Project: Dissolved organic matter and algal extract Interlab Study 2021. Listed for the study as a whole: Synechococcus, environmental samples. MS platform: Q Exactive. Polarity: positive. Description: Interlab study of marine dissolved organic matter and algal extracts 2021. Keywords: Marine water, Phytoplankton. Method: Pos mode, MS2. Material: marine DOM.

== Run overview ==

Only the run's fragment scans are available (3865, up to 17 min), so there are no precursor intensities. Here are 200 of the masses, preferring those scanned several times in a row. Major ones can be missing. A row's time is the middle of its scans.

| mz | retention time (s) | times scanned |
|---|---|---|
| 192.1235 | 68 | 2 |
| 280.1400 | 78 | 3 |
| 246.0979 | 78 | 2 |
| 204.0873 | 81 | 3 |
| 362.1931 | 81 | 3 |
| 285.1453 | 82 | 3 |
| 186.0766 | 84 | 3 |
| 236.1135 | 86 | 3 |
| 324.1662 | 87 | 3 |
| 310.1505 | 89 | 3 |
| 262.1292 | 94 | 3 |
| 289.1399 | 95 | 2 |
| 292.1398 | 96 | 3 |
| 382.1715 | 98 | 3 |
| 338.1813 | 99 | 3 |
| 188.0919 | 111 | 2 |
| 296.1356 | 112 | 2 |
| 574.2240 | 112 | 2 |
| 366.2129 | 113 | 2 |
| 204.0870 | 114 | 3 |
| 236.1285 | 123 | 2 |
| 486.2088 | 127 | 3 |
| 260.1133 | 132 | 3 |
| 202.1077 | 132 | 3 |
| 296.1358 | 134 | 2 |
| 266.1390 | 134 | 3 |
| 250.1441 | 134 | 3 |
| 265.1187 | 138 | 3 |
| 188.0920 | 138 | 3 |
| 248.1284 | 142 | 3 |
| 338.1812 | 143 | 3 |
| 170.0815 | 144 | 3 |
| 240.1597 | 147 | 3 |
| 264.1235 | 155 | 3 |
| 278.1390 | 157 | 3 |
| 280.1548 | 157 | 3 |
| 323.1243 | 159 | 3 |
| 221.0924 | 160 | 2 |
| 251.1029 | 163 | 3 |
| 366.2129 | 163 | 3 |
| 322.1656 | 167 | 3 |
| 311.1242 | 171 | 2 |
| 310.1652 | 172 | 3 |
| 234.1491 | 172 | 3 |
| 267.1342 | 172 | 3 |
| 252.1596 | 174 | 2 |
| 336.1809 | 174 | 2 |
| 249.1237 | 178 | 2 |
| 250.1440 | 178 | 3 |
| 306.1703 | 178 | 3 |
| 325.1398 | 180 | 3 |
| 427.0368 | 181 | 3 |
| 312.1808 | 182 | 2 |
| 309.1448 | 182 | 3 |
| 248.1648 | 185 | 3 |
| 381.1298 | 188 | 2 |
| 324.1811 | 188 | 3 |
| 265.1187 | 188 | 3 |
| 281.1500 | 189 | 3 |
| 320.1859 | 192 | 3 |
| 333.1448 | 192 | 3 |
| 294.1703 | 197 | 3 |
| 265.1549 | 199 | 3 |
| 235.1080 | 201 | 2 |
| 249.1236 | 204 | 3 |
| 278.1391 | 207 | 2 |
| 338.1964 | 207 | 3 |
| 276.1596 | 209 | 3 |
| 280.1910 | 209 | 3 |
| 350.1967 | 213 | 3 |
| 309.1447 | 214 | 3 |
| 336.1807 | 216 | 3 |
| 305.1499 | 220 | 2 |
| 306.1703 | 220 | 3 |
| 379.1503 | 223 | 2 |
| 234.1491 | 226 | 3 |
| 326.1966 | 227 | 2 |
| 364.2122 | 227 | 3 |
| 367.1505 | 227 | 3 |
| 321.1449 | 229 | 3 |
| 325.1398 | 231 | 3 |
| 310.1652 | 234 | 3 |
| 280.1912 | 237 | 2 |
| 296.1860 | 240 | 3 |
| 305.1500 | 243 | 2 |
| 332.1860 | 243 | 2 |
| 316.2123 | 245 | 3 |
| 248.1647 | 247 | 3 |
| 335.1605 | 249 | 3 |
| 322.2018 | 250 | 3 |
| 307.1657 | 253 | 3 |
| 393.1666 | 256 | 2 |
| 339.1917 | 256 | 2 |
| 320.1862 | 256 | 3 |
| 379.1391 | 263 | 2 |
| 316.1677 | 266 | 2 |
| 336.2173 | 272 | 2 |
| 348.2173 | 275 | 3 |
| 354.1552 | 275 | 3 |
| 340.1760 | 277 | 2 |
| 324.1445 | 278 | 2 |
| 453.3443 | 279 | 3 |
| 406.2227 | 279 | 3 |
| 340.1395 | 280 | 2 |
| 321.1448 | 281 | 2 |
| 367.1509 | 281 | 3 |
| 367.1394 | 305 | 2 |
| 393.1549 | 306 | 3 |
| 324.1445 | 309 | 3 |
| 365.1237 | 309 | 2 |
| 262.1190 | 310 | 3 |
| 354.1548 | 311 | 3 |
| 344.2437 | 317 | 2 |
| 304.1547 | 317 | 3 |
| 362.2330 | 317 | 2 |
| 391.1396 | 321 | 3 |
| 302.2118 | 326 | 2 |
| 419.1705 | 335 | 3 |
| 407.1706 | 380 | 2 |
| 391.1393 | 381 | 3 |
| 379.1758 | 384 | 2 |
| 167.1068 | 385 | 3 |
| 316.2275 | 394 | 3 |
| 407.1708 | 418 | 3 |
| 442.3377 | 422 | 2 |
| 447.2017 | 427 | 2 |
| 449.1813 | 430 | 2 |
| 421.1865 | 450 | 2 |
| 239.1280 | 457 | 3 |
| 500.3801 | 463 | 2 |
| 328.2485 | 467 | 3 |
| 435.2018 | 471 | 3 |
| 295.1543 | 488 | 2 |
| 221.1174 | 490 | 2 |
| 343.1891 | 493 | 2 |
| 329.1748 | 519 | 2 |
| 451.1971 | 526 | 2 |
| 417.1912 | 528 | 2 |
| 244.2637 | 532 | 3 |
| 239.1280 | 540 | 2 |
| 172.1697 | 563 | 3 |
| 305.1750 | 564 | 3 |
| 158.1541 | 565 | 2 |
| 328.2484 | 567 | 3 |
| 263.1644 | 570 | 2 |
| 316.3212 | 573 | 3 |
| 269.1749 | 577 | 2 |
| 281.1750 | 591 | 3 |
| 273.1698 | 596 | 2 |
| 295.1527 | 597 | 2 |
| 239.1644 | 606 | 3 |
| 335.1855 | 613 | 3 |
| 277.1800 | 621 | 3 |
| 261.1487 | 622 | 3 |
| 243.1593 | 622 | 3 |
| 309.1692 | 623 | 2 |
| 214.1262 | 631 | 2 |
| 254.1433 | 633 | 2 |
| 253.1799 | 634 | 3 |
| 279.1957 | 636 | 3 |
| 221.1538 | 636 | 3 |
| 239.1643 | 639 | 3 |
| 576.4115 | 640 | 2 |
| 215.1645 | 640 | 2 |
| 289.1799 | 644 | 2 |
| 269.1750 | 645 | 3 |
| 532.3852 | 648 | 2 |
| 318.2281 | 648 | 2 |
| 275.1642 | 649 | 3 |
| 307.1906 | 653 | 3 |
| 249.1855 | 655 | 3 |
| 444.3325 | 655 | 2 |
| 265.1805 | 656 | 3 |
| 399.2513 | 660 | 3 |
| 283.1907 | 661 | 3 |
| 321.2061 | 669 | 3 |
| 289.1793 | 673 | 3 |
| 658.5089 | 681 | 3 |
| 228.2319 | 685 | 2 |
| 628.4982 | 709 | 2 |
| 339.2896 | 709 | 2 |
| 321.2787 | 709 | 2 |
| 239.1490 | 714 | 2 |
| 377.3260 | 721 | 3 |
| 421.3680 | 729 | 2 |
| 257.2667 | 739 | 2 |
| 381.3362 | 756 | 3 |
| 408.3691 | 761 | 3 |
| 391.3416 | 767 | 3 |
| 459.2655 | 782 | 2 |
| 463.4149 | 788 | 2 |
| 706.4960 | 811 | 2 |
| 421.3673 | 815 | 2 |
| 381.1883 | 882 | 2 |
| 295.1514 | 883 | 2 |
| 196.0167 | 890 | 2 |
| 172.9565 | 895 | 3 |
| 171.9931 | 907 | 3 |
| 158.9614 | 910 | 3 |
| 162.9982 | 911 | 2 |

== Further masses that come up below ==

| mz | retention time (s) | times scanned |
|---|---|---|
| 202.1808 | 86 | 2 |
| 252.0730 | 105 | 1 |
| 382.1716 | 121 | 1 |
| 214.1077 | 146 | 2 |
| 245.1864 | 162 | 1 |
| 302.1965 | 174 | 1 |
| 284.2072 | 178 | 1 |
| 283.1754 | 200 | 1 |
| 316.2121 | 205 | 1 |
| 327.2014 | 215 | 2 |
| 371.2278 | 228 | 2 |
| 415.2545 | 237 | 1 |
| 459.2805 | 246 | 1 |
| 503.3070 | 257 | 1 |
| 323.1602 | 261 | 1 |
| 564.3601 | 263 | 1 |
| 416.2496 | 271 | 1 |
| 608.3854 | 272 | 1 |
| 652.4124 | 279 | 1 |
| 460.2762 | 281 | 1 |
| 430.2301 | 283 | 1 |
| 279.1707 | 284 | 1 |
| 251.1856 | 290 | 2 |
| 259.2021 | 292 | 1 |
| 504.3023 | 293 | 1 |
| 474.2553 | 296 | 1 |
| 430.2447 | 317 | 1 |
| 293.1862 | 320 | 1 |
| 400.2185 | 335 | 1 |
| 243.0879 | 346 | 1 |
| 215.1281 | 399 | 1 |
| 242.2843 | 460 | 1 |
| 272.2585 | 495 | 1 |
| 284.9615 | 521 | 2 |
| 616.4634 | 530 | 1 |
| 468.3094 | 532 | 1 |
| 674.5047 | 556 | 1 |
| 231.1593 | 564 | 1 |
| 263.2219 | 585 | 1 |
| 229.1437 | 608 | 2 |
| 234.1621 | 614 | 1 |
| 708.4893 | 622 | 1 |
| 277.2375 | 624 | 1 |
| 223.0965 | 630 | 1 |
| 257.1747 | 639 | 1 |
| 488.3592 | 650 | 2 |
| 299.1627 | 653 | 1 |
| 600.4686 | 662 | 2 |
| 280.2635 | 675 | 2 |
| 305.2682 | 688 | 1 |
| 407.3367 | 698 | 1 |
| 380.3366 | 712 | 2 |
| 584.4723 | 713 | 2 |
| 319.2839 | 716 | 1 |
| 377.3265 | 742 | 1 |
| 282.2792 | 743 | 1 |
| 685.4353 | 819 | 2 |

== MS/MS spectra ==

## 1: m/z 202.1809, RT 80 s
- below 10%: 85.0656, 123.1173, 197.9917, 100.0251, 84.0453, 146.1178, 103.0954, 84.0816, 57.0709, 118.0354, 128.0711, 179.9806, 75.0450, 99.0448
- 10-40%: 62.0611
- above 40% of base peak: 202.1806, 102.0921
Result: Level 2: 4-Hydroxy-1-(2-hydroxyethyl)-2,2,6,6-tetramethylpiperidine | C11H23NO2 | [M+H]+ | CC1(C)CC(O)CC(C)(C)N1CCO.
Assigned peaks: 202.1806 precursor; 146.1178 C7H16NO2+ (loss of C4H8); 123.1173 C9H15+; 102.0921 C5H12NO+; 85.0656 C5H9O+; 84.0816 C5H10N+ tetrahydropyridinium (piperidine type); 62.0611 C2H8NO+

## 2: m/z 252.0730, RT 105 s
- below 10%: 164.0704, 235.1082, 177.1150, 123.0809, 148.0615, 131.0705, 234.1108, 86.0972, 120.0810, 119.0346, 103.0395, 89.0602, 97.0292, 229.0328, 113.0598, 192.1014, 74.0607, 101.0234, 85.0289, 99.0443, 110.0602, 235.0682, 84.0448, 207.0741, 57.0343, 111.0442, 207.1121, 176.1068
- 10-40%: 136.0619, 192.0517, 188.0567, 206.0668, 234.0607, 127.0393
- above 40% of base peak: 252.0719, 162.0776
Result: [M+H]+ of C9H9N5O4; best candidate, uncertain: 2-(9H-purin-6-ylamino)butanedioic acid, O=C(O)CC(Nc1ncnc2[nH]cnc12)C(=O)O.
Assigned peaks: 252.0719 precursor; 206.0668 C8H8N5O2+ (loss of CH2O2); 192.0517 C7H6N5O2+ (loss of C2H4O2); 188.0567 C8H6N5O+ (loss of CH2O2 + H2O); 164.0704 C7H8N4O+•; 162.0776 C7H8N5+ (loss of C2H2O4); 127.0393 C6H7O3+; 119.0346 C4H7O4+; 113.0598 C6H9O2+; 111.0442 C6H7O2+; 110.0602 C6H8NO+; 103.0395 C4H7O3+; 101.0234 C4H5O3+; 99.0443 C5H7O2+; 97.0292 C5H5O2+; 85.0289 C4H5O2+; 84.0448 C4H6NO+; 57.0343 C3H5O+
Possible structures for C9H9N5O4 [M+H]+ (probability): 2-(9H-purin-6-ylamino)butanedioic acid, O=C(O)CC(Nc1ncnc2[nH]cnc12)C(=O)O (70%); none of these (30%)

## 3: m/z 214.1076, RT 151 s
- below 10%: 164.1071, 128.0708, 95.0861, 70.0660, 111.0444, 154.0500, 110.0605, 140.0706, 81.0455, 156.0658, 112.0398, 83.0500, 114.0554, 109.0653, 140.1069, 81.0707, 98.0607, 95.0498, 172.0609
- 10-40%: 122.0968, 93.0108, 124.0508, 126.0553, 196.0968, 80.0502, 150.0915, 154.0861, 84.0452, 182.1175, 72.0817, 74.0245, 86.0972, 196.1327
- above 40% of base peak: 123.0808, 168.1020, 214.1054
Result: Tentative: kainic acid (C10H15NO4, [M+H]+), C=C(C)C1CNC(C(=O)O)C1CC(=O)O, or a close isomer.
Assigned peaks: 196.0968 C10H14NO3+ (loss of H2O); 168.1020 C9H14NO2+ (loss of CH2O2); 154.0861 C8H12NO2+ (loss of C2H4O2); 154.0500 C7H8NO3+ (loss of C3H8O); 150.0915 C9H12NO+ (loss of CH2O2 + H2O); 140.0706 C7H10NO2+ (loss of C3H6O2); 128.0708 C6H10NO2+ (loss of C4H6O2); 126.0553 C6H8NO2+ (loss of C4H8O2); 122.0968 C8H12N+ (loss of C2H4O4); 114.0554 C5H8NO2+; 112.0398 C5H6NO2+; 111.0444 C6H7O2+; 109.0653 C7H9O+; 98.0607 C5H8NO+; 95.0861 C7H11+; 95.0498 C6H7O+; 86.0972 C5H12N+; 84.0452 C4H6NO+; 83.0500 C5H7O+; 81.0707 C6H9+; 80.0502 C5H6N+

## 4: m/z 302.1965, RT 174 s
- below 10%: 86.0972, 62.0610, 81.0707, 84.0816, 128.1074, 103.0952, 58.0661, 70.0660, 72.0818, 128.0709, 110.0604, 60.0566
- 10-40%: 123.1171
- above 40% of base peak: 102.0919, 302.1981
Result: [M+H]+ of C15H27NO5; best candidate, uncertain: CC1(C)CC(OC(=O)CCC(=O)O)CC(C)(C)N1CCO.
Assigned peaks: 302.1981 precursor; 128.1074 C7H14NO+; 123.1171 C9H15+; 102.0919 C5H12NO+; 86.0972 C5H12N+; 84.0816 C5H10N+; 81.0707 C6H9+; 62.0610 C2H8NO+
Possible structures for C15H27NO5 [M+H]+ (probability): CC1(C)CC(OC(=O)CCC(=O)O)CC(C)(C)N1CCO (62%); CC1(C)CC(O)CC(C)(C)N1CCOC(=O)CCC(=O)O (5%); CCON1C(C)(C)CC(OC(=O)CCC(=O)O)CC1(C)C (4%); CC(O)N1C(C)(C)CC(OC(=O)CCC(=O)O)CC1(C)C (3%); none of these (26%)

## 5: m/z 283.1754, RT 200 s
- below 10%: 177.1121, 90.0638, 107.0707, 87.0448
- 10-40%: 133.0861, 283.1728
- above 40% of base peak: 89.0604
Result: Level 2: Hexaethylene glycol | C12H26O7 | [M+H]+ | OCCOCCOCCOCCOCCOCCO.
Assigned peaks: 177.1121 C8H17O4+ (piece *CCOCCOCCOCCO); 89.0604 C4H9O2+ (piece *CCOCCO); 87.0448 C4H7O2+

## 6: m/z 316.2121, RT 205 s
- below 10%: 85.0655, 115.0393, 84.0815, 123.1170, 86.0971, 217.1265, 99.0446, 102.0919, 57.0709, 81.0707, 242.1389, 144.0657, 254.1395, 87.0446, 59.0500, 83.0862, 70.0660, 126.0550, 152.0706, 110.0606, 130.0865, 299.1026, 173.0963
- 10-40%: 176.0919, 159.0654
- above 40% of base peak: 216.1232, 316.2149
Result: [M+H]+ of C16H29NO5; best candidate, uncertain: COC(=O)CCC(=O)OCCN1C(C)(C)CC(O)CC1(C)C.
Assigned peaks: 316.2149 precursor; 216.1232 C10H18NO4+; 176.0919 C7H14NO4+; 159.0654 C7H11O4+; 123.1170 C9H15+; 115.0393 C5H7O3+; 102.0919 C5H12NO+; 99.0446 C5H7O2+; 86.0971 C5H12N+; 85.0655 C5H9O+; 84.0815 C5H10N+; 57.0709 C4H9+
Possible structures for C16H29NO5 [M+H]+ (probability): COC(=O)CCC(=O)OCCN1C(C)(C)CC(O)CC1(C)C (63%); C=C(CC(=O)OC)OOCCN1C(C)(C)CC(O)CC1(C)C (6%); COC(=O)CCC(=O)OCCN1C(C)(C)CCC(O)C1(C)C (3%); none of these (28%)

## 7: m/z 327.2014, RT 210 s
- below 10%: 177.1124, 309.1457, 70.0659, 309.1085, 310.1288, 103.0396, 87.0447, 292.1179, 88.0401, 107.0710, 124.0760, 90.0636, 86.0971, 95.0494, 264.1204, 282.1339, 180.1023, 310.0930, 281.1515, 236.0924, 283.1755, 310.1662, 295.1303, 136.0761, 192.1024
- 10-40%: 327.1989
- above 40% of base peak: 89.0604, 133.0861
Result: Likely heptaethylene glycol, OCCOCCOCCOCCOCCOCCOCCO (C14H30O8, [M+H]+). Class: Organooxygen compounds.
Assigned peaks: 327.1989 precursor; 177.1124 C8H17O4+ (piece *CCOCCOCCOCCO); 89.0604 C4H9O2+ (piece *CCOCCO)
Possible structures for C14H30O8 [M+H]+ (probability): heptaethylene glycol, OCCOCCOCCOCCOCCOCCOCCO (83%); none of these (17%)

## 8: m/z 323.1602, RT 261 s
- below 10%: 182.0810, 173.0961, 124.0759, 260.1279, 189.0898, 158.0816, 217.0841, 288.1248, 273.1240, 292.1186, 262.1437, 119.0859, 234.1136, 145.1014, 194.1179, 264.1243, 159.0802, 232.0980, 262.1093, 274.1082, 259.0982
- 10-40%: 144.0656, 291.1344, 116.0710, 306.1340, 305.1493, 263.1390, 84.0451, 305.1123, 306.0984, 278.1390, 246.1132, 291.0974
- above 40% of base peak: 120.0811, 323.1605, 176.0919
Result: Tentatively COC(=O)CCC(NC(=O)C(N)Cc1ccccc1)C(=O)OC or a related isomer (C16H22N2O5, [M+H]+). Class: Carboxylic acids and derivatives.
Assigned peaks: 323.1605 precursor; 306.1340 C16H20NO5+ (loss of NH3); 305.1493 C16H21N2O4+ (loss of H2O); 292.1186 C15H18NO5+ (loss of CH5N); 291.1344 C15H19N2O4+ (loss of CH4O); 288.1248 C16H18NO4+ (loss of H2O + NH3); 278.1390 C15H20NO4+ (loss of CH3NO); 274.1082 C15H16NO4+; 273.1240 C15H17N2O3+; 264.1243 C14H18NO4+ (loss of C2H5NO); 263.1390 C14H19N2O3+ (loss of C2H4O2); 262.1437 C15H20NO3+ (loss of CH3NO2); 262.1093 C14H16NO4+ (loss of C2H7NO); 260.1279 C15H18NO3+ (loss of CH5NO2); 259.0982 C15H15O4+; 246.1132 C14H16NO3+ (loss of C2H7NO2); 234.1136 C13H16NO3+ (loss of C3H7NO2); 232.0980 C13H14NO3+ (loss of C3H9NO2); 194.1179 C11H16NO2+; 182.0810 C9H12NO3+; 176.0919 C7H14NO4+; 173.0961 C12H13O+; 159.0802 C11H11O+; 158.0816 C7H12NO3+; 145.1014 C11H13+; 144.0656 C6H10NO3+; 124.0759 C7H10NO+; 120.0811 C8H10N+; 119.0859 C9H11+; 116.0710 C5H10NO2+; 84.0451 C4H6NO+

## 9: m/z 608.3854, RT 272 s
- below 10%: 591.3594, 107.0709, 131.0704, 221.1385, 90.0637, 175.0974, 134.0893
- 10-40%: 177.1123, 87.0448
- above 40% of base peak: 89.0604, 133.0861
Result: C26H54O14, [M+NH4]+: HO-PEG13-OH or an isomer (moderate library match). OCCOCCOCCOCCOCCOCCOCCOCCOCCOCCOCCOCCOCCO.
Assigned peaks: 221.1385 C10H21O5+; 177.1123 C8H17O4+; 89.0604 C4H9O2+; 87.0448 C4H7O2+

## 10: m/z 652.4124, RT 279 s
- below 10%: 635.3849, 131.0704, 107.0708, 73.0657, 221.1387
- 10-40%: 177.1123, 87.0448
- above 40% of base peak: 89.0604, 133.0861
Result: Level 3: C28H58O15 | [M+NH4]+ | HO-PEG14-OH or isomer | OCCOCCOCCOCCOCCOCCOCCOCCOCCOCCOCCOCCOCCOCCO.
Assigned peaks: 635.3849 C28H59O15+ (loss of NH3); 221.1387 C10H21O5+; 177.1123 C8H17O4+; 131.0704 C6H11O3+; 89.0604 C4H9O2+; 87.0448 C4H7O2+; 73.0657 C4H9O+

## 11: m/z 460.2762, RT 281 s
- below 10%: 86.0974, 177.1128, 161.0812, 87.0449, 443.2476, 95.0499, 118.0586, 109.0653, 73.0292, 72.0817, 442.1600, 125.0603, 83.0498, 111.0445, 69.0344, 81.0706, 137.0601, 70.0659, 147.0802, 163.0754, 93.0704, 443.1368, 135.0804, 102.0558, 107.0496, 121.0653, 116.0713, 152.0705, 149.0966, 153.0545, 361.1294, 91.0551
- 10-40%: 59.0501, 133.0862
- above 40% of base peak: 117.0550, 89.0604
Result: [M+NH4]+ of C19H38O11; best candidate, uncertain: COC(=O)COCCOCCOCCOCCOCCOCCOCCOCCO. Class: Carboxylic acids and derivatives.
Assigned peaks: 177.1128 C8H17O4+; 161.0812 C7H13O4+; 117.0550 C5H9O3+; 95.0499 C6H7O+; 89.0604 C4H9O2+; 87.0449 C4H7O2+; 59.0501 C3H7O+
Possible structures for C19H38O11 [M+NH4]+ (probability): COC(=O)COCCOCCOCCOCCOCCOCCOCCOCCO (70%); O=C(O)CCOCCOCCOCCOCCOCCOCCOCCOCCO (5%); none of these (25%)

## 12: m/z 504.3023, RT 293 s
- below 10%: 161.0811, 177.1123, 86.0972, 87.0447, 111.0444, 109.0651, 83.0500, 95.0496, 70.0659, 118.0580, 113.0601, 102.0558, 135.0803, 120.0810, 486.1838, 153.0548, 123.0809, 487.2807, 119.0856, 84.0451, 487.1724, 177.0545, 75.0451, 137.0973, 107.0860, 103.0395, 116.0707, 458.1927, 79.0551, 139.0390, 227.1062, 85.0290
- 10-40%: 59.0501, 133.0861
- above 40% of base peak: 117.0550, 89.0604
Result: Likely COC(=O)COCCOCCOCCOCCOCCOCCOCCOCCOCCO (C21H42O12, [M+NH4]+).
Assigned peaks: 177.1123 C8H17O4+ (piece *CCOCCOCCOCCO); 161.0811 C7H13O4+; 117.0550 C5H9O3+; 111.0444 C6H7O2+; 109.0651 C7H9O+; 89.0604 C4H9O2+ (piece *CCOCCO); 87.0447 C4H7O2+; 83.0500 C5H7O+; 59.0501 C3H7O+
Possible structures for C21H42O12 [M+NH4]+ (probability): COC(=O)COCCOCCOCCOCCOCCOCCOCCOCCOCCO (75%); none of these (25%)

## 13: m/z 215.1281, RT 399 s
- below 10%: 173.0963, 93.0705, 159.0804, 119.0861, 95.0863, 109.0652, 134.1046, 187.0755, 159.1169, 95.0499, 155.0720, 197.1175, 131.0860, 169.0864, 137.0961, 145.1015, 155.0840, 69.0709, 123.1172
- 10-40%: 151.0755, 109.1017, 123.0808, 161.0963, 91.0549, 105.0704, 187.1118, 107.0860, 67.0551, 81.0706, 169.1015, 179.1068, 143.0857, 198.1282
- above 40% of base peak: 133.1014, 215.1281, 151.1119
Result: Tentatively the lipid FA 11:2;O2 (C11H18O4, [M+H]+).
Assigned peaks: 215.1281 precursor; 197.1175 C11H17O3+ (loss of H2O); 179.1068 C11H15O2+ (loss of 2 H2O); 169.0864 C9H13O3+ (loss of C2H6O); 161.0963 C11H13O+ (loss of 3 H2O); 151.1119 C10H15O+ (loss of CH2O2 + H2O); 151.0755 C9H11O2+; 143.0857 C11H11+; 137.0961 C9H13O+ (loss of C2H6O3); 131.0860 C10H11+; 123.1172 C9H15+ (loss of C2H4O4); 119.0861 C9H11+; 109.1017 C8H13+; 109.0652 C7H9O+; 107.0860 C8H11+; 105.0704 C8H9+; 95.0863 C7H11+; 95.0499 C6H7O+; 93.0705 C7H9+; 91.0549 C7H7+; 81.0706 C6H9+; 69.0709 C5H9+; 67.0551 C5H7+

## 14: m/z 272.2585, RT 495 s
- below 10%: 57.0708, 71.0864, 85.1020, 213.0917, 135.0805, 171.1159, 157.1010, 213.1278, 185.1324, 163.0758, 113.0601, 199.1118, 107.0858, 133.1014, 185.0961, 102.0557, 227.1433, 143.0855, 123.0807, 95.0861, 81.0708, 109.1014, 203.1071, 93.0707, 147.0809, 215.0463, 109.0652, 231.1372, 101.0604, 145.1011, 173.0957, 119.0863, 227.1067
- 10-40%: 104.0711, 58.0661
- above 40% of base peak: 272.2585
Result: [M+H]+ of C16H33NO2; probably 2-(Dodecyldimethylammonio)acetate, CCCCCCCCCCCC[N+](C)(C)CC(=O)[O-] or a near isomer.
Assigned peaks: 272.2585 precursor; 113.0601 C6H9O2+; 107.0858 C8H11+; 104.0711 C4H10NO2+; 85.1020 C6H13+; 71.0864 C5H11+; 58.0661 C3H8N+; 57.0708 C4H9+

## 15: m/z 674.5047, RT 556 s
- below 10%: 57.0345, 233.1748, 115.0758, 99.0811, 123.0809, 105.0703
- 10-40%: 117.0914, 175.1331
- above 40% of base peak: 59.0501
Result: Best structure, with high confidence: PPG (11), CC(O)COC(C)COC(C)COC(C)COC(C)COC(C)COC(C)COC(C)COC(C)COC(C)COC(C)CO (C33H68O12, [M+NH4]+). Class: Organooxygen compounds.
Assigned peaks: 233.1748 C12H25O4+; 175.1331 C9H19O3+; 117.0914 C6H13O2+; 59.0501 C3H7O+; 57.0345 C3H5O+
Possible structures for C33H68O12 [M+NH4]+ (probability): PPG (11), CC(O)COC(C)COC(C)COC(C)COC(C)COC(C)COC(C)COC(C)COC(C)COC(C)COC(C)CO (93%); none of these (7%)

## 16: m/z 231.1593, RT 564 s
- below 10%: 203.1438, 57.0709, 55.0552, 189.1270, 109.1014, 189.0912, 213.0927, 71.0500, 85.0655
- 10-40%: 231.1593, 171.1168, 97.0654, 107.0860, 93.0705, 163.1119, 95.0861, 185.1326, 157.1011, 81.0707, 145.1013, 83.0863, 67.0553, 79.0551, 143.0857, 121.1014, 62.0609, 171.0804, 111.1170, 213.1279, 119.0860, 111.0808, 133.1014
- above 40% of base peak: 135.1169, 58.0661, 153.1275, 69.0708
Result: Tentatively 11-methoxy-11-oxoundecanoic acid, COC(=O)CCCCCCCCCC(=O)O or a related isomer (C12H22O4, [M+H]+).
Assigned peaks: 231.1593 precursor; 163.1119 C11H15O+; 153.1275 C10H17O+ (loss of C2H6O3); 145.1013 C11H13+; 143.0857 C11H11+; 135.1169 C10H15+; 119.0860 C9H11+; 111.1170 C8H15+; 111.0808 C7H11O+; 109.1014 C8H13+; 107.0860 C8H11+; 97.0654 C6H9O+; 95.0861 C7H11+; 93.0705 C7H9+; 85.0655 C5H9O+; 83.0863 C6H11+; 81.0707 C6H9+; 79.0551 C6H7+; 71.0500 C4H7O+; 69.0708 C5H9+; 67.0553 C5H7+; 57.0709 C4H9+; 55.0552 C4H7+
Possible structures for C12H22O4 [M+H]+ (probability): 11-methoxy-11-oxoundecanoic acid, COC(=O)CCCCCCCCCC(=O)O (12%); Dodecanedioic acid, O=C(O)CCCCCCCCCCC(=O)O (12%); none of these (76%)

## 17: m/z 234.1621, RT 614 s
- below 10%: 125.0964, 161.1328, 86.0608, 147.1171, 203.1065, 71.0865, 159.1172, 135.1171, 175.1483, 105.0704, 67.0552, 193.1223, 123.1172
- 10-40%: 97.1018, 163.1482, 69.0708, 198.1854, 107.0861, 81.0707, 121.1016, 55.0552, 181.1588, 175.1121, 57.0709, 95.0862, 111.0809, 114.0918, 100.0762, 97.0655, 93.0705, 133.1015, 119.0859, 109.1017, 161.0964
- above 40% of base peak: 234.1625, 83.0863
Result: Tentatively 12-chlorododecanamide, NC(=O)CCCCCCCCCCCCl or a related isomer (C12H24ClNO, [M+H]+).
Assigned peaks: 234.1625 precursor; 198.1854 C12H24NO+ (loss of HCl); 125.0964 C8H13O+; 123.1172 C9H15+; 114.0918 C6H12NO+; 111.0809 C7H11O+; 109.1017 C8H13+; 107.0861 C8H11+; 100.0762 C5H10NO+; 97.1018 C7H13+; 97.0655 C6H9O+; 95.0862 C7H11+; 93.0705 C7H9+; 86.0608 C4H8NO+; 83.0863 C6H11+; 81.0707 C6H9+; 71.0865 C5H11+; 69.0708 C5H9+; 67.0552 C5H7+; 57.0709 C4H9+; 55.0552 C4H7+

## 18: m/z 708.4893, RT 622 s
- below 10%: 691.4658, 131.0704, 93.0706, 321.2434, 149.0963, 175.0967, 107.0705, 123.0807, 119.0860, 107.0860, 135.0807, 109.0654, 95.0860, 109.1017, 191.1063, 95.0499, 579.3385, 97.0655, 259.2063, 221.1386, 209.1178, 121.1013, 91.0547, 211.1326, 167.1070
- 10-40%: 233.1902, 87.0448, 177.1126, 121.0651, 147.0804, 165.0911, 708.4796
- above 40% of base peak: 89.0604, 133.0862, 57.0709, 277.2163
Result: [M+NH4]+ of C36H66O12; best candidate, uncertain: Octoxynol-11, CC(C)(C)CC(C)(C)c1ccc(OCCOCCOCCOCCOCCOCCOCCOCCOCCOCCOCCO)cc1. Class: Benzene and substituted derivatives.
Assigned peaks: 691.4658 C36H67O12+ (loss of NH3); 579.3385 C28H51O12+; 321.2434 C20H33O3+; 277.2163 C18H29O2+; 259.2063 C18H27O+; 233.1902 C16H25O+; 221.1386 C10H21O5+; 191.1063 C12H15O2+; 177.1126 C8H17O4+; 175.0967 C8H15O4+; 165.0911 C10H13O2+; 149.0963 C10H13O+; 147.0804 C10H11O+; 135.0807 C9H11O+; 131.0704 C6H11O3+; 121.0651 C8H9O+; 119.0860 C9H11+; 109.1017 C8H13+; 109.0654 C7H9O+; 107.0860 C8H11+; 107.0705 C4H11O3+; 97.0655 C6H9O+; 95.0860 C7H11+; 95.0499 C6H7O+; 93.0706 C7H9+; 89.0604 C4H9O2+; 87.0448 C4H7O2+; 57.0709 C4H9+
Possible structures for C36H66O12 [M+NH4]+ (probability): Octoxynol-11, CC(C)(C)CC(C)(C)c1ccc(OCCOCCOCCOCCOCCOCCOCCOCCOCCOCCOCCO)cc1 (64%); CCCCCCCCc1ccc(OCCOCCOCCOCCOCCOCCOCCOCCOCCOCCOCCO)cc1 (3%); none of these (33%)

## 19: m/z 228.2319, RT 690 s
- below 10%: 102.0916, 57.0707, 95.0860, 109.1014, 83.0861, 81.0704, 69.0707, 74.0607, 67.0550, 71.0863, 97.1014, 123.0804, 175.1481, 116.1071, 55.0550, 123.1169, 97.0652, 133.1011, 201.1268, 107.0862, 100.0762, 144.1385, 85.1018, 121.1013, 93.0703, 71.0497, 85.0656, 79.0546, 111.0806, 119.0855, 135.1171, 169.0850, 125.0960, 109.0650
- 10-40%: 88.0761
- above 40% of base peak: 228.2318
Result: Tentatively Tetradecanamide, CCCCCCCCCCCCCC(N)=O or a related isomer (C14H29NO, [M+H]+).
Assigned peaks: 228.2318 precursor; 144.1385 C8H18NO+ (loss of C6H12); 125.0960 C8H13O+; 123.1169 C9H15+; 116.1071 C6H14NO+; 111.0806 C7H11O+; 109.1014 C8H13+; 107.0862 C8H11+; 102.0916 C5H12NO+; 100.0762 C5H10NO+; 97.1014 C7H13+; 97.0652 C6H9O+; 95.0860 C7H11+; 93.0703 C7H9+; 88.0761 C4H10NO+; 85.1018 C6H13+; 85.0656 C5H9O+; 83.0861 C6H11+; 81.0704 C6H9+; 79.0546 C6H7+; 74.0607 C3H8NO+; 71.0863 C5H11+; 71.0497 C4H7O+; 69.0707 C5H9+; 67.0550 C5H7+; 57.0707 C4H9+; 55.0550 C4H7+

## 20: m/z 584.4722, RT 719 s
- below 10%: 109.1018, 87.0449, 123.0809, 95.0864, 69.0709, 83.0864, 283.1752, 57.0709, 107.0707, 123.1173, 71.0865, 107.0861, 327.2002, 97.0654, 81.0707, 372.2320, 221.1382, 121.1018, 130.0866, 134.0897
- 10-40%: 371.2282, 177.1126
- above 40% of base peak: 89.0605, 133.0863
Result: Tentatively CCCCCCCCCCCCCCOCCOCCOCCOCCOCCOCCOCCOCCO or a related isomer (C30H62O9, [M+NH4]+). Class: Organooxygen compounds.
Assigned peaks: 371.2282 C16H35O9+; 177.1126 C8H17O4+; 109.1018 C8H13+; 95.0864 C7H11+; 89.0605 C4H9O2+; 87.0449 C4H7O2+

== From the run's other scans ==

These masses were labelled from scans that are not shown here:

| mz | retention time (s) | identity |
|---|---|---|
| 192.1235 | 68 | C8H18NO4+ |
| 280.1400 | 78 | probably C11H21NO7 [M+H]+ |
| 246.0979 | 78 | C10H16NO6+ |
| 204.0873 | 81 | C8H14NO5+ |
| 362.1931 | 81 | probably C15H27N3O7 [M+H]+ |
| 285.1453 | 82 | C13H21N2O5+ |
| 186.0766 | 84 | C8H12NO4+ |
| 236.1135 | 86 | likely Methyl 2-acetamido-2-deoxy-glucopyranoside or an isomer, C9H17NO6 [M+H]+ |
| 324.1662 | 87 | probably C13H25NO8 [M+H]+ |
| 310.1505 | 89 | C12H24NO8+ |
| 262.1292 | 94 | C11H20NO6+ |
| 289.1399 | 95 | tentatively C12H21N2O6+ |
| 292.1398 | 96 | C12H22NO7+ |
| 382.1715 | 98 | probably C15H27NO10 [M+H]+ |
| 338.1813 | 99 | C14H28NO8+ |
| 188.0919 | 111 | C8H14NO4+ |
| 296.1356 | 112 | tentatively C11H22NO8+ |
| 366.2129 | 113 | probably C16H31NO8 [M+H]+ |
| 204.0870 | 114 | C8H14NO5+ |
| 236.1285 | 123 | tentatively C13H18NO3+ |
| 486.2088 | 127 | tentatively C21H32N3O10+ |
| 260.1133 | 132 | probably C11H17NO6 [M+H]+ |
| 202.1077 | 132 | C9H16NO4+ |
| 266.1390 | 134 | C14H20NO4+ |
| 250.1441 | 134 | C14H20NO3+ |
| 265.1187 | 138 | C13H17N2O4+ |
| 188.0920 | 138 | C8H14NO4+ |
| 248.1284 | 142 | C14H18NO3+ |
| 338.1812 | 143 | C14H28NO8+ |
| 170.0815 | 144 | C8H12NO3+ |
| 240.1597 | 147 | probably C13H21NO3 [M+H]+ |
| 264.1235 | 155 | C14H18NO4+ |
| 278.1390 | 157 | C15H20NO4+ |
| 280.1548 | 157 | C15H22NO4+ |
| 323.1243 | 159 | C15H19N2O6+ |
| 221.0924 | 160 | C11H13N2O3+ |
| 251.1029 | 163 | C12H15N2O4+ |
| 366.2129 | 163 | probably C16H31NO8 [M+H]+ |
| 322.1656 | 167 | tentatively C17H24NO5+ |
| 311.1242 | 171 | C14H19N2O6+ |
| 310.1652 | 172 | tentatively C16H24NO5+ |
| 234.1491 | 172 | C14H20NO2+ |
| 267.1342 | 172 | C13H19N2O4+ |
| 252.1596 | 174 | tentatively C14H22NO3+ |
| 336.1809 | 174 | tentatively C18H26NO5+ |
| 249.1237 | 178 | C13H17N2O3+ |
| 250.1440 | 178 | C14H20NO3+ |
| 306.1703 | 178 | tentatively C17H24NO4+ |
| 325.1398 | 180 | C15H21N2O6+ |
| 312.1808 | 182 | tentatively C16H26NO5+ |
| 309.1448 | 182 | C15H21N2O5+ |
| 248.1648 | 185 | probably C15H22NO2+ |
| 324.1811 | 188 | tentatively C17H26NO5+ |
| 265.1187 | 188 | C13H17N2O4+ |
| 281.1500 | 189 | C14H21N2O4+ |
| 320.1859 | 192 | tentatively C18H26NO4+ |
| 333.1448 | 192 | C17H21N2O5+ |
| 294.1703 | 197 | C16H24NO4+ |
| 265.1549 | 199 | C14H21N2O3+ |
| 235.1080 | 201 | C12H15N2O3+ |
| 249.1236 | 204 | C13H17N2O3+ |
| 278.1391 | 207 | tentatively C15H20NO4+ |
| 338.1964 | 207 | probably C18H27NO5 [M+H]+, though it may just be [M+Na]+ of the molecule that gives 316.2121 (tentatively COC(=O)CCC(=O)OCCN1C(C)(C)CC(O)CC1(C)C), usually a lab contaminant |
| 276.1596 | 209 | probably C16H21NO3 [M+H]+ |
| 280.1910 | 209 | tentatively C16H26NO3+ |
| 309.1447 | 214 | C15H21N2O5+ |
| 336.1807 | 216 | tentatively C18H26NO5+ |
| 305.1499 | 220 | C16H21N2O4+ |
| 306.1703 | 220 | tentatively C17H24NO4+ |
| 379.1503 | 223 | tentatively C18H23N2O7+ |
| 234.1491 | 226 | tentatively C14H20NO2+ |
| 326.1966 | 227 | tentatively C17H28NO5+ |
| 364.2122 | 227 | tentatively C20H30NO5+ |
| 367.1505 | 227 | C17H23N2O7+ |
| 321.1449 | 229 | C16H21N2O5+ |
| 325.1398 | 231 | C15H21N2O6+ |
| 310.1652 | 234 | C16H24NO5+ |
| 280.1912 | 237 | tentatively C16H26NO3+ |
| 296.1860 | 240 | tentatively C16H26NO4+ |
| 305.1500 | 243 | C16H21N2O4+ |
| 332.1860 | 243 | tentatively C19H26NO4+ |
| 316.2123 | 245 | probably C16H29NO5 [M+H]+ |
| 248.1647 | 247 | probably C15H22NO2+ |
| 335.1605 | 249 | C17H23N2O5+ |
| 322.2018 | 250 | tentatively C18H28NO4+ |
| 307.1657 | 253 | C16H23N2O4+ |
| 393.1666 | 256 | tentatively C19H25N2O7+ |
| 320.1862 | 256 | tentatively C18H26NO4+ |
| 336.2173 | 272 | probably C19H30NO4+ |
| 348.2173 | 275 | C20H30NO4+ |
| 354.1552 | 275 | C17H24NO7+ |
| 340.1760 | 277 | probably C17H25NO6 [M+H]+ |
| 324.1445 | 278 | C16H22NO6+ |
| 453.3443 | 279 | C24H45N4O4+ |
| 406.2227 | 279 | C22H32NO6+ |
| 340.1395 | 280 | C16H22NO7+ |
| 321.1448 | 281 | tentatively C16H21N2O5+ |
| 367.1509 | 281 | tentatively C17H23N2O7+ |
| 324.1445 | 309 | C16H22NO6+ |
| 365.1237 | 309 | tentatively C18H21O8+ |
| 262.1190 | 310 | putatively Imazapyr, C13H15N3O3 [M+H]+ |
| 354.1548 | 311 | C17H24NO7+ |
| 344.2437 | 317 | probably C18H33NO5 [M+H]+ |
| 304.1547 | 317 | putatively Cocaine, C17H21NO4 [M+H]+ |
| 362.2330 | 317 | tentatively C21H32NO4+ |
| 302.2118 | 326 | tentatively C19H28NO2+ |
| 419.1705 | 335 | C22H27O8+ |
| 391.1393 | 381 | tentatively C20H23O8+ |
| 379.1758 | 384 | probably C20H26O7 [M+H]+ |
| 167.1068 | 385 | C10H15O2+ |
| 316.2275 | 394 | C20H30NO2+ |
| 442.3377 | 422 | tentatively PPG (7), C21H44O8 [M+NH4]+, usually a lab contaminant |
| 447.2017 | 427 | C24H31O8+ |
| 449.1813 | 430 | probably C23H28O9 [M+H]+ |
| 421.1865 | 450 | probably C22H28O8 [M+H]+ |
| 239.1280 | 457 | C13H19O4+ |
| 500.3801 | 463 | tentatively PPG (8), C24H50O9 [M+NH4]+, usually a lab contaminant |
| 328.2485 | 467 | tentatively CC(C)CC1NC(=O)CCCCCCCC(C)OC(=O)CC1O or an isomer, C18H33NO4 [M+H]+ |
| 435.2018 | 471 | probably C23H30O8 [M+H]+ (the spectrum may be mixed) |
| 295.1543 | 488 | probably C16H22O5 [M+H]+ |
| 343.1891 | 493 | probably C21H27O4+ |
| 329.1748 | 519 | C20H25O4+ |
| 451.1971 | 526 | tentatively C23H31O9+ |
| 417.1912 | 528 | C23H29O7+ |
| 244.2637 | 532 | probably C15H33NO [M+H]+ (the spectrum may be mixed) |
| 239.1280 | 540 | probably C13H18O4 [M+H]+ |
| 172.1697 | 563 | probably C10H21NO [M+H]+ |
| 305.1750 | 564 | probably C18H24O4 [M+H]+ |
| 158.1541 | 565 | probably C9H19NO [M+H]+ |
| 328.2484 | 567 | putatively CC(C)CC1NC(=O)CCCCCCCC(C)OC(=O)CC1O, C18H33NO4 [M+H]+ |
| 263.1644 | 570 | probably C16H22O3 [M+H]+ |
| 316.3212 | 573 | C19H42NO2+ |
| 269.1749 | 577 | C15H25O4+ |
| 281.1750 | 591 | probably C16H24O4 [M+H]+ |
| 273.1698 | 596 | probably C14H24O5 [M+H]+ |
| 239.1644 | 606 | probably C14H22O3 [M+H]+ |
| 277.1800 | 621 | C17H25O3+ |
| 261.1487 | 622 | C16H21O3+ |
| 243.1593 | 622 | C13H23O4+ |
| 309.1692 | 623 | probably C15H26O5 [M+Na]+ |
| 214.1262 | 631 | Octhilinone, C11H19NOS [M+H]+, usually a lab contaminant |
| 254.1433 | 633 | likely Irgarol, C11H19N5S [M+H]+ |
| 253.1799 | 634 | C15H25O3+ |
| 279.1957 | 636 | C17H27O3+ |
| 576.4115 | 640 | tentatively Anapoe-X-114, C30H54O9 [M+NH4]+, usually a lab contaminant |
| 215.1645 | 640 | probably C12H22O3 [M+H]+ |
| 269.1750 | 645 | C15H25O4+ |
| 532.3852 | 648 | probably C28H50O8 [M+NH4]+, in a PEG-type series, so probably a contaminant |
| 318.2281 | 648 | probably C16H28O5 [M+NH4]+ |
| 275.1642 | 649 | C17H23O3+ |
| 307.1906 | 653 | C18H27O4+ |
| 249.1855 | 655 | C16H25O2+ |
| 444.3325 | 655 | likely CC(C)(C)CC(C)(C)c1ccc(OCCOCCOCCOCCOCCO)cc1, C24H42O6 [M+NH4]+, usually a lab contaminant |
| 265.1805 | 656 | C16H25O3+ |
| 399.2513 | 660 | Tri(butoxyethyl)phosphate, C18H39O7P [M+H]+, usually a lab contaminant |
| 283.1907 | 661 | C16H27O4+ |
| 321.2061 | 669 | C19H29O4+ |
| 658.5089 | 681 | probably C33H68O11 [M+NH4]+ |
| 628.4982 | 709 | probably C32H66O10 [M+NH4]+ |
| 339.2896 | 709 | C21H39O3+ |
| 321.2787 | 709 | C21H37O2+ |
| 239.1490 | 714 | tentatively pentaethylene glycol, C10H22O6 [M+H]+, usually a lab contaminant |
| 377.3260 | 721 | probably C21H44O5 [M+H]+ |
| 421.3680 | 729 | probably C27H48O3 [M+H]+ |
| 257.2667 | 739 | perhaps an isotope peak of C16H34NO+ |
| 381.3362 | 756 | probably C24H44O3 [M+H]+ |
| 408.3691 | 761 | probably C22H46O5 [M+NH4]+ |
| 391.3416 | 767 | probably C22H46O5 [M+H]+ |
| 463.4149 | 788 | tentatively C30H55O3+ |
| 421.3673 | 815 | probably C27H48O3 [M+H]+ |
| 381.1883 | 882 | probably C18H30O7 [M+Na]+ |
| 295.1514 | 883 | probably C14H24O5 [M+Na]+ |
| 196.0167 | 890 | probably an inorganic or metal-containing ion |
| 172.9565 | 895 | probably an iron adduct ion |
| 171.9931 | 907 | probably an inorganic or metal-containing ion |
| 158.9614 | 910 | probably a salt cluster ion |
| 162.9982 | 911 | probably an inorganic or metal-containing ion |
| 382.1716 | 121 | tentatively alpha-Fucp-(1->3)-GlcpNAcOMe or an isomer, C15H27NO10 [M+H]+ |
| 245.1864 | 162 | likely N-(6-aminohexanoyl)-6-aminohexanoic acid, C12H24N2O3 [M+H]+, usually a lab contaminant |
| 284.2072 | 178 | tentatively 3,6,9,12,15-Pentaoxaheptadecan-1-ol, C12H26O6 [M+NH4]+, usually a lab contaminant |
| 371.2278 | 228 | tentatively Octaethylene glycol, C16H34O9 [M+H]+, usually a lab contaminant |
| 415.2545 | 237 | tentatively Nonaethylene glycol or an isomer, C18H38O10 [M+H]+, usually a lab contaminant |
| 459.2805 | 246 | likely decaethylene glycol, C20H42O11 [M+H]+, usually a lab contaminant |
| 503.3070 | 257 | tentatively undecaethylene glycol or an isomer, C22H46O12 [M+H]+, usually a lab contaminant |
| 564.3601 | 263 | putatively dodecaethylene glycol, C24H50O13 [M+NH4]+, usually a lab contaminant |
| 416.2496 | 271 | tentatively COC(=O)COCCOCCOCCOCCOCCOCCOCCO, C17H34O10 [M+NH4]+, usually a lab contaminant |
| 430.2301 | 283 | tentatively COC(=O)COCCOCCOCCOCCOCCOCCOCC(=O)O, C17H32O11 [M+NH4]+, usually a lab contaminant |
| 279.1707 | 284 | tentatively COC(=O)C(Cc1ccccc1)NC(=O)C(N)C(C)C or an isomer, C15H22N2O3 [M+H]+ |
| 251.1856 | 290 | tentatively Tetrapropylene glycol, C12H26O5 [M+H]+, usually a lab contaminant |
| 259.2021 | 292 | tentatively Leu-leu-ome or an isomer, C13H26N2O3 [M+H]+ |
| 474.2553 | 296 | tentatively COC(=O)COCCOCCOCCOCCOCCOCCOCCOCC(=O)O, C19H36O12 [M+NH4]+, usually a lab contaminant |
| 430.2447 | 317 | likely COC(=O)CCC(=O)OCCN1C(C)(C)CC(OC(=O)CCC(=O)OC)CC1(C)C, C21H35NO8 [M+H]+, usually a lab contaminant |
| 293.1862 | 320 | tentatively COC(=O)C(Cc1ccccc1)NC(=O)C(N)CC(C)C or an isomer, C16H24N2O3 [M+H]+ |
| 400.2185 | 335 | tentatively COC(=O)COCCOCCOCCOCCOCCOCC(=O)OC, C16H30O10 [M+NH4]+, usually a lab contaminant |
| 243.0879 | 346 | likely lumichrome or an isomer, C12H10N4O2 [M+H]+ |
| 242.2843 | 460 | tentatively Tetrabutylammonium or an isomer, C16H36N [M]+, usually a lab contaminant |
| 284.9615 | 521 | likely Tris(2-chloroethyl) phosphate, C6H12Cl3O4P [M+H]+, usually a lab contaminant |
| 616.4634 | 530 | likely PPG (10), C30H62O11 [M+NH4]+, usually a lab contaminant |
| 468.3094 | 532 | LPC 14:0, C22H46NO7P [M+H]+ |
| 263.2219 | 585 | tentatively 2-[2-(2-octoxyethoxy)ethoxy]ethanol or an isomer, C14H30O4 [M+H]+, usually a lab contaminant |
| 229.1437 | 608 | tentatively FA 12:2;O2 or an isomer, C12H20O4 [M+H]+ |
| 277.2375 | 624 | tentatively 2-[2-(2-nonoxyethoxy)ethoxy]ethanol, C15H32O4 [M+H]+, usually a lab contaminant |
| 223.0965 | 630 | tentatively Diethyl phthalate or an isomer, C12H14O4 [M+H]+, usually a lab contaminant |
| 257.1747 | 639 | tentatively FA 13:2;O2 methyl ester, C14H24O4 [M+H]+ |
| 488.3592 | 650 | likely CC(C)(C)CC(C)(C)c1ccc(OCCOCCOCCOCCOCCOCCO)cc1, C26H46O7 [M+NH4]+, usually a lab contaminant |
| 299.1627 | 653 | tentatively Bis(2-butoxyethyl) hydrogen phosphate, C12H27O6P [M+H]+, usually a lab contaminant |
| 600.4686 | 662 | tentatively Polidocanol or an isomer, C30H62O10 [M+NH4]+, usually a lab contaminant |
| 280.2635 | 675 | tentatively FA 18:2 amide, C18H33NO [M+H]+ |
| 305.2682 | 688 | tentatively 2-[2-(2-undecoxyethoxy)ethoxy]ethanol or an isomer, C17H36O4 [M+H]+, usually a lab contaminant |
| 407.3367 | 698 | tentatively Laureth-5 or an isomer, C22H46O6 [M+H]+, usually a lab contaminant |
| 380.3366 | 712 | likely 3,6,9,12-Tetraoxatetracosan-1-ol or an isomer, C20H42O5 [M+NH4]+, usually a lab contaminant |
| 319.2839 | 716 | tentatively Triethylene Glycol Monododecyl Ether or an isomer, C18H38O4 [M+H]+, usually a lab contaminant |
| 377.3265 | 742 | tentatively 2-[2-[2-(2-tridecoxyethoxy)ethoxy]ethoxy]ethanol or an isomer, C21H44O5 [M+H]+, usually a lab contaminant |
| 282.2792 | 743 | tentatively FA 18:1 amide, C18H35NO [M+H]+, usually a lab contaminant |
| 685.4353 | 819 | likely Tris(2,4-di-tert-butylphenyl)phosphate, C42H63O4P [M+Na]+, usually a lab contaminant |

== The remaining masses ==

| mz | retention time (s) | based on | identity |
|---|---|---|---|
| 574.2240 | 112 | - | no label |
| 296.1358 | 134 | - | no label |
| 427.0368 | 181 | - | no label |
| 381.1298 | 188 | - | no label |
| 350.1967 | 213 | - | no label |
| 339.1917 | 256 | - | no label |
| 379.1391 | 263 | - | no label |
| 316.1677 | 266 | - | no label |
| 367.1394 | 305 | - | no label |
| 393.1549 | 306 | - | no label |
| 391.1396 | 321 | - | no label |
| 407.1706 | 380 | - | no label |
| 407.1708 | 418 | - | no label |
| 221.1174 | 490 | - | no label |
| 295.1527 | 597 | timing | probably [M+Na]+ of the molecule that gives 273.1698 (C14H24O5) |
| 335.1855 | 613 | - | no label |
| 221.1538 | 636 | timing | probably [M+H-2H2O]+ of the molecule that gives 257.1747 (tentatively FA 13:2;O2 methyl ester) |
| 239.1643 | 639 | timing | probably [M+H-H2O]+ of the molecule that gives 257.1747 (tentatively FA 13:2;O2 methyl ester) |
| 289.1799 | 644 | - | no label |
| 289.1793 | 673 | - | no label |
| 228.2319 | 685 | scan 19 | tentatively Tetradecanamide or an isomer, C14H29NO [M+H]+, usually a lab contaminant |
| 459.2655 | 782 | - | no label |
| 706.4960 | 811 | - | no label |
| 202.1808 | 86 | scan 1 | putatively 4-Hydroxy-1-(2-hydroxyethyl)-2,2,6,6-tetramethylpiperidine, C11H23NO2 [M+H]+, usually a lab contaminant |
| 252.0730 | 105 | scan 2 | tentatively 2-(9H-purin-6-ylamino)butanedioic acid, C9H9N5O4 [M+H]+ |
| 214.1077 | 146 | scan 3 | tentatively kainic acid or an isomer, C10H15NO4 [M+H]+ |
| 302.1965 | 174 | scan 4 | tentatively CC1(C)CC(OC(=O)CCC(=O)O)CC(C)(C)N1CCO, C15H27NO5 [M+H]+, usually a lab contaminant |
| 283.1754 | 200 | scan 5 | putatively Hexaethylene glycol, C12H26O7 [M+H]+, usually a lab contaminant |
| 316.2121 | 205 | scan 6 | tentatively COC(=O)CCC(=O)OCCN1C(C)(C)CC(O)CC1(C)C, C16H29NO5 [M+H]+, usually a lab contaminant |
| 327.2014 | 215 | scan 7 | likely heptaethylene glycol, C14H30O8 [M+H]+, usually a lab contaminant |
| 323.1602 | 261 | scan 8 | tentatively COC(=O)CCC(NC(=O)C(N)Cc1ccccc1)C(=O)OC or an isomer, C16H22N2O5 [M+H]+ |
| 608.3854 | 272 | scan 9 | tentatively HO-PEG13-OH or an isomer, C26H54O14 [M+NH4]+, usually a lab contaminant |
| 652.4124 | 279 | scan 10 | tentatively HO-PEG14-OH or an isomer, C28H58O15 [M+NH4]+, usually a lab contaminant |
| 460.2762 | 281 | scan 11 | tentatively COC(=O)COCCOCCOCCOCCOCCOCCOCCOCCO, C19H38O11 [M+NH4]+, usually a lab contaminant |
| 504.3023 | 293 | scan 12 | likely COC(=O)COCCOCCOCCOCCOCCOCCOCCOCCOCCO, C21H42O12 [M+NH4]+, usually a lab contaminant |
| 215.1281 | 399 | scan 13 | tentatively FA 11:2;O2, C11H18O4 [M+H]+ |
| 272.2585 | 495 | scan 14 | likely 2-(Dodecyldimethylammonio)acetate or an isomer, C16H33NO2 [M+H]+, usually a lab contaminant |
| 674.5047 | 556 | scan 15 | PPG (11), C33H68O12 [M+NH4]+, usually a lab contaminant |
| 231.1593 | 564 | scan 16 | tentatively 11-methoxy-11-oxoundecanoic acid or an isomer, C12H22O4 [M+H]+ |
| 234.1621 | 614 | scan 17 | tentatively 12-chlorododecanamide or an isomer, C12H24ClNO [M+H]+ |
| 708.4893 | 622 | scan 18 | tentatively Octoxynol-11, C36H66O12 [M+NH4]+, usually a lab contaminant |
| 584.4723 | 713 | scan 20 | tentatively CCCCCCCCCCCCCCOCCOCCOCCOCCOCCOCCOCCOCCO or an isomer, C30H62O9 [M+NH4]+, usually a lab contaminant |

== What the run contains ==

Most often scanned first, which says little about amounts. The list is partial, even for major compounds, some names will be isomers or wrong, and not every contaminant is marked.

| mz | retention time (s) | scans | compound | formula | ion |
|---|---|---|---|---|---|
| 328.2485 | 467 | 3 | tentatively CC(C)CC1NC(=O)CCCCCCCC(C)OC(=O)CC1O or an isomer | C18H33NO4 | [M+H]+ |
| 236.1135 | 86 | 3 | likely Methyl 2-acetamido-2-deoxy-glucopyranoside or an isomer | C9H17NO6 | [M+H]+ |
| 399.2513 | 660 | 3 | Tri(butoxyethyl)phosphate, usually a lab contaminant | C18H39O7P | [M+H]+ |
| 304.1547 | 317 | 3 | putatively Cocaine | C17H21NO4 | [M+H]+ |
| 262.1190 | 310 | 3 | putatively Imazapyr | C13H15N3O3 | [M+H]+ |
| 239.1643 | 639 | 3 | tentatively FA 13:2;O2 methyl ester | C14H24O4 | probably [M+H-H2O]+ |
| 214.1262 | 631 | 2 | Octhilinone, usually a lab contaminant | C11H19NOS | [M+H]+ |
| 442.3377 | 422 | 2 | tentatively PPG (7), usually a lab contaminant | C21H44O8 | [M+NH4]+ |
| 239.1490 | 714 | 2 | tentatively pentaethylene glycol, usually a lab contaminant | C10H22O6 | [M+H]+ |
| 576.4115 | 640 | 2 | tentatively Anapoe-X-114, usually a lab contaminant | C30H54O9 | [M+NH4]+ |
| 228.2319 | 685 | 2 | tentatively Tetradecanamide or an isomer, usually a lab contaminant | C14H29NO | [M+H]+ |
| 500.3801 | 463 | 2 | tentatively PPG (8), usually a lab contaminant | C24H50O9 | [M+NH4]+ |
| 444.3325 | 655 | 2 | likely CC(C)(C)CC(C)(C)c1ccc(OCCOCCOCCOCCOCCO)cc1, usually a lab contaminant | C24H42O6 | [M+NH4]+ |
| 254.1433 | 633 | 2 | likely Irgarol | C11H19N5S | [M+H]+ |
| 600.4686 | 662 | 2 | tentatively Polidocanol or an isomer, usually a lab contaminant | C30H62O10 | [M+NH4]+ |
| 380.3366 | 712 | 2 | likely 3,6,9,12-Tetraoxatetracosan-1-ol or an isomer, usually a lab contaminant | C20H42O5 | [M+NH4]+ |
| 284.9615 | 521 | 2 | likely Tris(2-chloroethyl) phosphate, usually a lab contaminant | C6H12Cl3O4P | [M+H]+ |
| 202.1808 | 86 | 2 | putatively 4-Hydroxy-1-(2-hydroxyethyl)-2,2,6,6-tetramethylpiperidine, usually a lab contaminant | C11H23NO2 | [M+H]+ |
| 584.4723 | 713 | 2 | tentatively CCCCCCCCCCCCCCOCCOCCOCCOCCOCCOCCOCCOCCO or an isomer, usually a lab contaminant | C30H62O9 | [M+NH4]+ |
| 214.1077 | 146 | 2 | tentatively kainic acid or an isomer | C10H15NO4 | [M+H]+ |
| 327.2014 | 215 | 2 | likely heptaethylene glycol, usually a lab contaminant | C14H30O8 | [M+H]+ |
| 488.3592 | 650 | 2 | likely CC(C)(C)CC(C)(C)c1ccc(OCCOCCOCCOCCOCCOCCO)cc1, usually a lab contaminant | C26H46O7 | [M+NH4]+ |
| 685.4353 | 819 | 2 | likely Tris(2,4-di-tert-butylphenyl)phosphate, usually a lab contaminant | C42H63O4P | [M+Na]+ |
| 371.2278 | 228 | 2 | tentatively Octaethylene glycol, usually a lab contaminant | C16H34O9 | [M+H]+ |
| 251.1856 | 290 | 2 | tentatively Tetrapropylene glycol, usually a lab contaminant | C12H26O5 | [M+H]+ |
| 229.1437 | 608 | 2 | tentatively FA 12:2;O2 or an isomer | C12H20O4 | [M+H]+ |
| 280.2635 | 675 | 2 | tentatively FA 18:2 amide | C18H33NO | [M+H]+ |
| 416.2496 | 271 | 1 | tentatively COC(=O)COCCOCCOCCOCCOCCOCCOCCO, usually a lab contaminant | C17H34O10 | [M+NH4]+ |
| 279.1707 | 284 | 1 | tentatively COC(=O)C(Cc1ccccc1)NC(=O)C(N)C(C)C or an isomer | C15H22N2O3 | [M+H]+ |
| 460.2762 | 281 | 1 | tentatively COC(=O)COCCOCCOCCOCCOCCOCCOCCOCCO, usually a lab contaminant | C19H38O11 | [M+NH4]+ |
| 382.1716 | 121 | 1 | tentatively alpha-Fucp-(1->3)-GlcpNAcOMe or an isomer | C15H27NO10 | [M+H]+ |
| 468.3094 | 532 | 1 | LPC 14:0 | C22H46NO7P | [M+H]+ |
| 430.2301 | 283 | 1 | tentatively COC(=O)COCCOCCOCCOCCOCCOCCOCC(=O)O, usually a lab contaminant | C17H32O11 | [M+NH4]+ |
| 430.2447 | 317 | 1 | likely COC(=O)CCC(=O)OCCN1C(C)(C)CC(OC(=O)CCC(=O)OC)CC1(C)C, usually a lab contaminant | C21H35NO8 | [M+H]+ |
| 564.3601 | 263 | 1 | putatively dodecaethylene glycol, usually a lab contaminant | C24H50O13 | [M+NH4]+ |
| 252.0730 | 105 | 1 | tentatively 2-(9H-purin-6-ylamino)butanedioic acid | C9H9N5O4 | [M+H]+ |
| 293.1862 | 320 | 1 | tentatively COC(=O)C(Cc1ccccc1)NC(=O)C(N)CC(C)C or an isomer | C16H24N2O3 | [M+H]+ |
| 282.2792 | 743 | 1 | tentatively FA 18:1 amide, usually a lab contaminant | C18H35NO | [M+H]+ |
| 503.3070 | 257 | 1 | tentatively undecaethylene glycol or an isomer, usually a lab contaminant | C22H46O12 | [M+H]+ |
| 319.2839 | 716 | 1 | tentatively Triethylene Glycol Monododecyl Ether or an isomer, usually a lab contaminant | C18H38O4 | [M+H]+ |
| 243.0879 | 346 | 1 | likely lumichrome or an isomer | C12H10N4O2 | [M+H]+ |
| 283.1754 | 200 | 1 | putatively Hexaethylene glycol, usually a lab contaminant | C12H26O7 | [M+H]+ |
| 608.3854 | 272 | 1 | tentatively HO-PEG13-OH or an isomer, usually a lab contaminant | C26H54O14 | [M+NH4]+ |
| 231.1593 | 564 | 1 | tentatively 11-methoxy-11-oxoundecanoic acid or an isomer | C12H22O4 | [M+H]+ |
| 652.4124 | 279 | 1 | tentatively HO-PEG14-OH or an isomer, usually a lab contaminant | C28H58O15 | [M+NH4]+ |
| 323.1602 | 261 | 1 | tentatively COC(=O)CCC(NC(=O)C(N)Cc1ccccc1)C(=O)OC or an isomer | C16H22N2O5 | [M+H]+ |
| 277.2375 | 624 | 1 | tentatively 2-[2-(2-nonoxyethoxy)ethoxy]ethanol, usually a lab contaminant | C15H32O4 | [M+H]+ |
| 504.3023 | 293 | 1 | likely COC(=O)COCCOCCOCCOCCOCCOCCOCCOCCOCCO, usually a lab contaminant | C21H42O12 | [M+NH4]+ |
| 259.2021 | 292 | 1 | tentatively Leu-leu-ome or an isomer | C13H26N2O3 | [M+H]+ |
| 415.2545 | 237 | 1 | tentatively Nonaethylene glycol or an isomer, usually a lab contaminant | C18H38O10 | [M+H]+ |
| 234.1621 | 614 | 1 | tentatively 12-chlorododecanamide or an isomer | C12H24ClNO | [M+H]+ |
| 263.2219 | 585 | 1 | tentatively 2-[2-(2-octoxyethoxy)ethoxy]ethanol or an isomer, usually a lab contaminant | C14H30O4 | [M+H]+ |
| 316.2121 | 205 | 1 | tentatively COC(=O)CCC(=O)OCCN1C(C)(C)CC(O)CC1(C)C, usually a lab contaminant | C16H29NO5 | [M+H]+ |
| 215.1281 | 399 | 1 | tentatively FA 11:2;O2 | C11H18O4 | [M+H]+ |
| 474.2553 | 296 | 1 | tentatively COC(=O)COCCOCCOCCOCCOCCOCCOCCOCC(=O)O, usually a lab contaminant | C19H36O12 | [M+NH4]+ |
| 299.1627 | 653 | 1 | tentatively Bis(2-butoxyethyl) hydrogen phosphate, usually a lab contaminant | C12H27O6P | [M+H]+ |
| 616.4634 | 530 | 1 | likely PPG (10), usually a lab contaminant | C30H62O11 | [M+NH4]+ |
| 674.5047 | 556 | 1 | PPG (11), usually a lab contaminant | C33H68O12 | [M+NH4]+ |
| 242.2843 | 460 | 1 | tentatively Tetrabutylammonium or an isomer, usually a lab contaminant | C16H36N | [M]+ |
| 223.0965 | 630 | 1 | tentatively Diethyl phthalate or an isomer, usually a lab contaminant | C12H14O4 | [M+H]+ |
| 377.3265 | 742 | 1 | tentatively 2-[2-[2-(2-tridecoxyethoxy)ethoxy]ethoxy]ethanol or an isomer, usually a lab contaminant | C21H44O5 | [M+H]+ |
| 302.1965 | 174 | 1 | tentatively CC1(C)CC(OC(=O)CCC(=O)O)CC(C)(C)N1CCO, usually a lab contaminant | C15H27NO5 | [M+H]+ |
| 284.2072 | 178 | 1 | tentatively 3,6,9,12,15-Pentaoxaheptadecan-1-ol, usually a lab contaminant | C12H26O6 | [M+NH4]+ |
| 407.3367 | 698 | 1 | tentatively Laureth-5 or an isomer, usually a lab contaminant | C22H46O6 | [M+H]+ |
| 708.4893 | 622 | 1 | tentatively Octoxynol-11, usually a lab contaminant | C36H66O12 | [M+NH4]+ |
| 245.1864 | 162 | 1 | likely N-(6-aminohexanoyl)-6-aminohexanoic acid, usually a lab contaminant | C12H24N2O3 | [M+H]+ |
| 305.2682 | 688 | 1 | tentatively 2-[2-(2-undecoxyethoxy)ethoxy]ethanol or an isomer, usually a lab contaminant | C17H36O4 | [M+H]+ |
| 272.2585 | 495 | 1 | likely 2-(Dodecyldimethylammonio)acetate or an isomer, usually a lab contaminant | C16H33NO2 | [M+H]+ |
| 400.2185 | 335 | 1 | tentatively COC(=O)COCCOCCOCCOCCOCCOCC(=O)OC, usually a lab contaminant | C16H30O10 | [M+NH4]+ |
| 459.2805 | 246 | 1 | likely decaethylene glycol, usually a lab contaminant | C20H42O11 | [M+H]+ |